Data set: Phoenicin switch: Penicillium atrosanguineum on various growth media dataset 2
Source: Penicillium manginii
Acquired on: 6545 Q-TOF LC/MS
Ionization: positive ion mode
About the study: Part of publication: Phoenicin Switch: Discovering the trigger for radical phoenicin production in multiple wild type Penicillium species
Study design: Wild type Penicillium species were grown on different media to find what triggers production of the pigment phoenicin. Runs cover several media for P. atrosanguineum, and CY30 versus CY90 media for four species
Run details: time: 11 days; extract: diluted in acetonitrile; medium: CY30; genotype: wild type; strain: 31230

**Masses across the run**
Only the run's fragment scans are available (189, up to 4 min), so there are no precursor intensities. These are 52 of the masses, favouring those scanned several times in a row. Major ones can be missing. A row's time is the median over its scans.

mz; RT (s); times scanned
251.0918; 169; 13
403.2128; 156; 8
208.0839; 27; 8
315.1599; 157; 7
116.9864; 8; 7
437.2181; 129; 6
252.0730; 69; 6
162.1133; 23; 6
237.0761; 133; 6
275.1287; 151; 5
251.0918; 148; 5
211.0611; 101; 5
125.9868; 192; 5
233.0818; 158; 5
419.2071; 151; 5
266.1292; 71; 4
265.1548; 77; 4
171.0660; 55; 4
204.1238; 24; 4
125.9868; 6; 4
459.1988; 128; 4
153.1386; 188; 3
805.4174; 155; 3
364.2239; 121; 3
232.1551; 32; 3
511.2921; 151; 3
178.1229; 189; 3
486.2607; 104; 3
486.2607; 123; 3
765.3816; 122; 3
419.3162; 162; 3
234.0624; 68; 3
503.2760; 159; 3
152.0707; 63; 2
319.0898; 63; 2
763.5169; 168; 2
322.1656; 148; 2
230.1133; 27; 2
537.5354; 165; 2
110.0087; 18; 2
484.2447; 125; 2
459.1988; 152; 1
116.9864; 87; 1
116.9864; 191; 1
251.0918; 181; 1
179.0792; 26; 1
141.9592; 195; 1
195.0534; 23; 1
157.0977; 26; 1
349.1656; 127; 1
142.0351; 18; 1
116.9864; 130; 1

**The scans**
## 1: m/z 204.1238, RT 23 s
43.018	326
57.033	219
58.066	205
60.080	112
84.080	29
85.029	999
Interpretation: [M+H]+, C9H17NO4, [O-]C(=O)CC(C[N+](C)(C)C)OC(C)=O, Acetylcarnitine [level 2] Shorthand CAR 2:0. (Fatty Acyls).
Assigned peaks: 43.018: C2H3O+; 57.033: C3H5O+; 58.066: C3H8N+ dimethyliminium; 60.080: C3H10N+ protonated trimethylamine; 84.080: C5H10N+; 85.029: C4H5O2+ acylcarnitine marker

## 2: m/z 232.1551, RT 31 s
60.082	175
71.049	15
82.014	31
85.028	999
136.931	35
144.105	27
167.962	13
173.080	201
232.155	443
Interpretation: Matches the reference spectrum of CAR 4:0: C11H22NO4, ion [M]+. (acylcarnitine).
Assigned peaks: 60.082: C3H10N+; 71.049: C4H7O+; 85.028: C4H5O2+; 173.080: C8H13O4+ (C3H9N lost); 232.155: precursor

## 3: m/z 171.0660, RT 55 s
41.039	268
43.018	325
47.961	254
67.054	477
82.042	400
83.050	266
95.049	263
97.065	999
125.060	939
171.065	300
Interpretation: C8H11O4+; most likely C8H10O4 as [M+H]+. No structure assigned. Estimated probability 0.96.
Assigned peaks: 41.039: C3H5+; 43.018: C2H3O+; 67.054: C5H7+; 83.050: C5H7O+ (C3H4O3 lost); 95.049: C6H7O+ (C2H4O3 lost); 97.065: C6H9O+ (C2H2O3 lost); 125.060: C7H9O2+ (CH2O2 lost); 171.065: precursor
Ranked candidates for C8H10O4 [M+H]+: 5-(hydroxymethyl)-4-methoxy-6-methylpyran-2-one, COc1cc(=O)oc(C)c1CO, p=19%; Pyrenocine R, COc1cc(=O)oc(CO)c1C, p=4%; 5-hydroxy-4-methoxy-5-prop-1-en-2-ylfuran-2-one, C=C(C)C1(O)OC(=O)C=C1OC, p=4%; not listed, p=73%

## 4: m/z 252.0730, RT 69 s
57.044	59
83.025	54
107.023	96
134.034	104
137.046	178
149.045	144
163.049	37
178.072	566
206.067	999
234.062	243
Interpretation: C9H10N5O4+; most likely C9H9N5O4 as [M+H]+. No structure assigned. Estimated probability 0.99.
Assigned peaks: 57.044: C2H5N2+; 83.025: C3H3N2O+; 107.023: C5H3N2O+; 134.034: C6H4N3O+; 137.046: C5H5N4O+; 149.045: C6H5N4O+; 178.072: C7H8N5O+ (C2H2O3 lost); 206.067: C8H8N5O2+ (CH2O2 lost); 234.062: C9H8N5O3+ (H2O lost)
Ranked candidates for C9H9N5O4 [M+H]+: 2-amino-4-methoxy-8-methyl-7-oxopteridine-6-carboxylic acid, COc1nc(N)nc2c1nc(C(=O)O)c(=O)n2C, p=9%; 2-amino-3,8-dimethyl-4,7-dioxopteridine-6-carboxylic acid, Cn1c(N)nc2c(nc(C(=O)O)c(=O)n2C)c1=O, p=8%; Cn1c(=O)c(CC(=O)O)nc2c(O)nc(=N)[nH]c21 (in silico), p=5%; not listed, p=78%

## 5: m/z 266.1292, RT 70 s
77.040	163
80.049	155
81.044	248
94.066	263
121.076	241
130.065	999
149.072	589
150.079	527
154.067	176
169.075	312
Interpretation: C16H16N3O+; most likely C16H15N3O as [M+H]+. No structure assigned. Estimated probability 0.95.
Assigned peaks: 77.040: C6H5+; 80.049: C5H6N+; 81.044: C4H5N2+; 94.066: C6H8N+; 121.076: C7H9N2+; 130.065: C9H8N+; 149.072: C8H9N2O+; 169.075: C11H9N2+ (C5H7NO lost)

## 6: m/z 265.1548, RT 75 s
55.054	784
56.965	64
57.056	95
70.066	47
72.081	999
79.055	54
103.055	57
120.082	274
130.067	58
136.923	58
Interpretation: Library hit: Valylphenylalanine; C14H20N2O3; [M+H]+; CC(C)C(N)C(=O)NC(Cc1ccccc1)C(=O)O. (Organic acids and derivatives > Carboxylic acids and derivatives).
Assigned peaks: 55.054: C4H7+; 72.081: C4H10N+ valine immonium; 103.055: C8H7+; 120.082: C8H10N+ phenylalanine immonium

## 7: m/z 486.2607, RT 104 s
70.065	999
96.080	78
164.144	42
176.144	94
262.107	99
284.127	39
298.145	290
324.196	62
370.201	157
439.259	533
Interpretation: C26H36N3O6+; most likely C26H35N3O6 as [M+H]+. No structure assigned. Estimated probability 0.84.
Assigned peaks: 70.065: C4H8N+; 96.080: C6H10N+; 164.144: C11H18N+; 176.144: C12H18N+; 262.107: C14H16NO4+; 298.145: C18H20NO3+; 324.196: C21H26NO2+; 370.201: C22H28NO4+

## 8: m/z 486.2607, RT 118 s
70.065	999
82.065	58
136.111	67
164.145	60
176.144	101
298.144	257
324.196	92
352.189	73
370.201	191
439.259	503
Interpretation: C26H36N3O6+; most likely C26H35N3O6 as [M+H]+. No structure assigned. Estimated probability 0.83.
Assigned peaks: 70.065: C4H8N+; 82.065: C5H8N+; 136.111: C9H14N+; 164.145: C11H18N+; 176.144: C12H18N+; 298.144: C18H20NO3+; 324.196: C21H26NO2+; 370.201: C22H28NO4+

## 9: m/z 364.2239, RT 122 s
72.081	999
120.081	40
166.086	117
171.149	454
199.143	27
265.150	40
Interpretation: [M+H]+ of C19H29N3O4; probably Val-Val-Phe, CC(C)C(N)C(=O)NC(C(=O)NC(Cc1ccccc1)C(=O)O)C(C)C or a near isomer. Estimated probability 0.76. Likely class: Polypeptides.
Assigned peaks: 72.081: C4H10N+; 120.081: C8H10N+; 166.086: C9H12NO2+; 171.149: C9H19N2O+

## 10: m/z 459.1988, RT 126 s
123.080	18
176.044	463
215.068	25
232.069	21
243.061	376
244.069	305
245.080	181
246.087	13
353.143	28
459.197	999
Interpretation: C23H32NaO8+; most likely C23H32O8 as [M+Na]+. No structure assigned. Estimated probability 0.97.
Assigned peaks: 243.061: C12H12NaO4+; 459.197: precursor
Ranked candidates for C23H32O8 [M+Na]+: 10,11-dihydroxy-citreoviridin, COc1cc(=O)oc(C=CC=CC(O)C(O)C(C)=CC2(C)OC(C)C(C)(O)C2O)c1C, p=48%; CCC1OC2(C)C(O)C(CC(O)C=CC=Cc3oc(=O)cc(OC)c3C)OC1(C)C2O, p=10%; not listed, p=42%

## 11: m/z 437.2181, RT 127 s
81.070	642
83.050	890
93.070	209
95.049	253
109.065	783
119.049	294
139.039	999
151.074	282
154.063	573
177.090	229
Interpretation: Elutes with scan 10, and together they fit one molecule, C23H32O8, as [M+Na]+ there and [M+H]+ here. So this ion is probably C23H33O8+.
Assigned peaks: 81.070: C6H9+; 83.050: C5H7O+; 93.070: C7H9+; 95.049: C6H7O+; 109.065: C7H9O+; 119.049: C8H7O+; 139.039: C7H7O3+; 151.074: C9H11O2+; 177.090: C11H13O2+

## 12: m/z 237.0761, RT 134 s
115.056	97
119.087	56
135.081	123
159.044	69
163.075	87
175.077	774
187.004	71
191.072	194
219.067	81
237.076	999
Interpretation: C12H13O5+; most likely C12H12O5 as [M+H]+. No structure assigned. Estimated probability 0.97.
Assigned peaks: 115.056: C9H7+; 119.087: C9H11+; 135.081: C9H11O+; 159.044: C10H7O2+ (C2H6O3 lost); 163.075: C10H11O2+ (C2H2O3 lost); 175.077: C11H11O2+ (CH2O3 lost); 191.072: C11H11O3+ (CH2O2 lost); 219.067: C12H11O4+ (H2O lost); 237.076: precursor
Ranked candidates for C12H12O5 [M+H]+: Herbarin A, COc1cc(=O)oc(C=CC=CC(=O)O)c1C, p=23%; not listed, p=77%

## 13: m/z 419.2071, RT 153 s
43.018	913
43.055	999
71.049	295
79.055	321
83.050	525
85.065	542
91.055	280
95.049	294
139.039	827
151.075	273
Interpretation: C23H31O7+; most likely C23H30O7 as [M+H]+. No structure assigned. Estimated probability 0.93.
Assigned peaks: 43.018: C2H3O+; 43.055: C3H7+; 71.049: C4H7O+; 79.055: C6H7+; 83.050: C5H7O+; 85.065: C5H9O+; 91.055: C7H7+; 95.049: C6H7O+; 139.039: C7H7O3+; 151.075: C9H11O2+
Ranked candidates for C23H30O7 [M+H]+: 10Z-isocitreoviridinol, COc1cc(=O)oc(C=CC=CC=CC2(C)OC3(C)C(C)OC(C)(C2O)C3O)c1C, p=8%; COc1cc(=O)oc(C=CC=CC=CC(C)(O)C2OC3(C)C(C)OC2(C)C3O)c1C, p=3%; not listed, p=89%

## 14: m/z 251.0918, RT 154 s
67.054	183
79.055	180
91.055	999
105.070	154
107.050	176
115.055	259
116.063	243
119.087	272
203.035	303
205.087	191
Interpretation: [M+H]+ of C13H14O5: Citrinin, CC1=C2C(=COC(C)C2C)C(O)=C(C(=O)O)C1=O. Estimated probability 0.99. Likely class: Benzopyrans.
Assigned peaks: 67.054: C5H7+; 79.055: C6H7+; 91.055: C7H7+; 105.070: C8H9+; 107.050: C7H7O+; 115.055: C9H7+; 119.087: C9H11+; 203.035: C11H7O4+; 205.087: C12H13O3+ (CH2O2 lost)
Ranked candidates for C13H14O5 [M+H]+: Citrinin, CC1=C2C(=COC(C)C2C)C(O)=C(C(=O)O)C1=O, p=99%; not listed, p=1%

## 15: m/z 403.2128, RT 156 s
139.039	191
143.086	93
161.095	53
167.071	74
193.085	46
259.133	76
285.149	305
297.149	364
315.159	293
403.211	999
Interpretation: Putatively Citreoviridin (C23H30O6, [M+H]+): COc1cc(=O)oc(C=CC=CC=CC(C)=CC2(C)OC(C)C(C)(O)C2O)c1C The spectrum does not separate it from Citreoviridin 1b (COc1cc(C=CC=CC=CC(C)=CC2(C)OC(C)C(C)(O)C2O)oc(=O)c1C). Class: Pyrans.
Assigned peaks: 139.039: C7H7O3+; 143.086: C11H11+; 161.095: C11H13O+; 167.071: C9H11O3+; 193.085: C11H13O3+; 259.133: C16H19O3+; 285.149: C18H21O3+; 297.149: C19H21O3+; 315.159: C19H23O4+ (C4H8O2 lost); 403.211: precursor

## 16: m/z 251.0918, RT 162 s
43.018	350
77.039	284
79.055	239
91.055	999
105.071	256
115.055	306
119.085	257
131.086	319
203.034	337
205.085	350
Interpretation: Level 3: C13H14O5 | [M+H]+ | Citrinin or isomer | CC1=C2C(=COC(C)C2C)C(O)=C(C(=O)O)C1=O The spectrum does not separate it from CC1=c2c(C)c(O)c(C(=O)O)c(O)c2=COC1C. Belongs to Benzopyrans.
Assigned peaks: 77.039: C6H5+; 79.055: C6H7+; 91.055: C7H7+; 105.071: C8H9+; 115.055: C9H7+; 119.085: C9H11+; 131.086: C10H11+; 203.034: C11H7O4+; 205.085: C12H13O3+ (CH2O2 lost)

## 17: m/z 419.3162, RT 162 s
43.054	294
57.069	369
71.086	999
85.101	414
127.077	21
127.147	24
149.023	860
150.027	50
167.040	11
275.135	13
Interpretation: [M+H]+ of C26H42O4; probably Diisononyl phthalate, CC(C)CCCCCCOC(=O)c1ccccc1C(=O)OCCCCCCC(C)C or a near isomer. Estimated probability 0.71. Likely class: Benzene and substituted derivatives. A better scan would help confirm this.
Assigned peaks: 43.054: C3H7+; 57.069: C4H9+; 71.086: C5H11+; 85.101: C6H13+; 149.023: C8H5O3+

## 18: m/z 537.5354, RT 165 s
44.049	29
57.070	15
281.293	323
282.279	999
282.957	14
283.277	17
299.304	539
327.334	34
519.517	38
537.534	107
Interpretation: Tentatively N-[2-(hexadecanoylamino)ethyl]hexadecanamide, CCCCCCCCCCCCCCCC(=O)NCCNC(=O)CCCCCCCCCCCCCCC or a related isomer (C34H68N2O2, [M+H]+). Estimated probability 0.67. Likely class: Fatty Acyls.
Assigned peaks: 281.293: C18H37N2+; 282.279: C18H36NO+; 299.304: C18H39N2O+; 537.534: precursor

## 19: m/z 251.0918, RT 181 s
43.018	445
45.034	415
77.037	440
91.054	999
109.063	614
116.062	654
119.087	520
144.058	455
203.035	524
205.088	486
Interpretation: Likely Citrinin, CC1=c2c(C)c(O)c(C(=O)O)c(O)c2=COC1C (C13H14O5, [M+H]+). Estimated probability 0.79.
Assigned peaks: 43.018: C2H3O+; 45.034: C2H5O+; 77.037: C6H5+ phenyl; 91.054: C7H7+; 109.063: C7H9O+; 119.087: C9H11+; 203.035: C11H7O4+
Ranked candidates for C13H14O5 [M+H]+: Citrinin, CC1=c2c(C)c(O)c(C(=O)O)c(O)c2=COC1C, p=79%; Salfredin 4, CC1(C)C=Cc2c(cc(CO)c(C(=O)O)c2O)O1, p=3%; not listed, p=18%

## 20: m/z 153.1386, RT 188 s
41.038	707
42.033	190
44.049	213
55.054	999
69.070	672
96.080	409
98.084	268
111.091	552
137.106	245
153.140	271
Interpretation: Level 2: 1,8-Diazabicyclo[5.4.0]undec-7-ene | C9H16N2 | [M+H]+ | C1CCC2=NCCCN2CC1. (Azepanes).
Assigned peaks: 41.038: C3H5+; 42.033: C2H4N+; 44.049: C2H6N+; 55.054: C4H7+ (C5H10N2 lost); 69.070: C5H9+ (C4H8N2 lost); 96.080: C6H10N+ (C3H7N lost); 111.091: C6H11N2+ (C3H6 lost); 137.106: C8H13N2+ (CH4 lost)

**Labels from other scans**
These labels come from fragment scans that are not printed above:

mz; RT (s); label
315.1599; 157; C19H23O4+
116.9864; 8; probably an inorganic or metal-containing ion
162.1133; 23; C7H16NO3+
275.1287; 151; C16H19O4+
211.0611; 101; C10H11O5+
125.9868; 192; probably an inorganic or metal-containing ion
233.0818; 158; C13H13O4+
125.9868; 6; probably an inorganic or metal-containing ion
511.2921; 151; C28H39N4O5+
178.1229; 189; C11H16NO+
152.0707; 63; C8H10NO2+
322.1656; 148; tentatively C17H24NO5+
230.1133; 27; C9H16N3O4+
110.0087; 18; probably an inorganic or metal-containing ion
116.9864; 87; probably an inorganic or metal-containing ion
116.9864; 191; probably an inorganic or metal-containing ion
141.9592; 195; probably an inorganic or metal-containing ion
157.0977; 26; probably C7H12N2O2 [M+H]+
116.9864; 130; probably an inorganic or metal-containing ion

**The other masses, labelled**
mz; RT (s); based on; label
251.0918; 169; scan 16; tentatively Citrinin or an isomer, C13H14O5 [M+H]+
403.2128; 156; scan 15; putatively Citreoviridin or an isomer, C23H30O6 [M+H]+
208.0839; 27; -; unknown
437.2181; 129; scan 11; probably C23H32O8 [M+H]+
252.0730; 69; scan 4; probably C9H9N5O4 [M+H]+
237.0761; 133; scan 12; probably C12H12O5 [M+H]+
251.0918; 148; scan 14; Citrinin, C13H14O5 [M+H]+
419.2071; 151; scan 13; probably C23H30O7 [M+H]+
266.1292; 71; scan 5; probably C16H15N3O [M+H]+
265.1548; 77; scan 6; putatively Valylphenylalanine, C14H20N2O3 [M+H]+
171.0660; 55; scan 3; probably C8H10O4 [M+H]+
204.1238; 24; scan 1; putatively Acetylcarnitine, C9H17NO4 [M+H]+
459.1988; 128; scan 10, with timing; probably [M+Na]+ of the molecule that gives 437.2181 (C23H32O8)
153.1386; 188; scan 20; putatively 1,8-Diazabicyclo[5.4.0]undec-7-ene, C9H16N2 [M+H]+, usually a lab contaminant
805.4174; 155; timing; probably [2M+H]+ of the molecule that gives 403.2128 (putatively Citreoviridin or an isomer)
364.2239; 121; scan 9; likely Val-Val-Phe or an isomer, C19H29N3O4 [M+H]+
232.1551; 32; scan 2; putatively CAR 4:0, C11H22NO4 [M]+
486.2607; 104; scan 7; probably C26H35N3O6 [M+H]+
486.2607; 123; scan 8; probably C26H35N3O6 [M+H]+
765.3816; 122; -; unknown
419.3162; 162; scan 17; likely Diisononyl phthalate or an isomer, C26H42O4 [M+H]+, usually a lab contaminant
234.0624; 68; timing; probably [M+H-H2O]+ of the molecule that gives 252.0730 (C9H9N5O4)
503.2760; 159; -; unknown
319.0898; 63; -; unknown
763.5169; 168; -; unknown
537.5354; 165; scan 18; tentatively N-[2-(hexadecanoylamino)ethyl]hexadecanamide or an isomer, C34H68N2O2 [M+H]+, usually a lab contaminant
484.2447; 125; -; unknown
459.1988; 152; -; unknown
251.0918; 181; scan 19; likely Citrinin, C13H14O5 [M+H]+
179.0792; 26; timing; probably [M+Na]+ of the molecule that gives 157.0977 (C7H12N2O2)
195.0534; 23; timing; probably [M+K]+ of the molecule that gives 157.0977 (C7H12N2O2)
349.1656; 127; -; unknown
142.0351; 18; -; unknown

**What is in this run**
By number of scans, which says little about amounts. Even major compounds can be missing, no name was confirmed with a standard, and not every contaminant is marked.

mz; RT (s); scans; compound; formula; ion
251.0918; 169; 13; tentatively Citrinin or an isomer; C13H14O5; [M+H]+
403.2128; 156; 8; putatively Citreoviridin or an isomer; C23H30O6; [M+H]+
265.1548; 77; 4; putatively Valylphenylalanine; C14H20N2O3; [M+H]+
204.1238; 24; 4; putatively Acetylcarnitine; C9H17NO4; [M+H]+
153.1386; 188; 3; putatively 1,8-Diazabicyclo[5.4.0]undec-7-ene, usually a lab contaminant; C9H16N2; [M+H]+
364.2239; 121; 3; likely Val-Val-Phe or an isomer; C19H29N3O4; [M+H]+
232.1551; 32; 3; putatively CAR 4:0; C11H22NO4; [M]+
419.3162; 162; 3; likely Diisononyl phthalate or an isomer, usually a lab contaminant; C26H42O4; [M+H]+
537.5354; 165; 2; tentatively N-[2-(hexadecanoylamino)ethyl]hexadecanamide or an isomer, usually a lab contaminant; C34H68N2O2; [M+H]+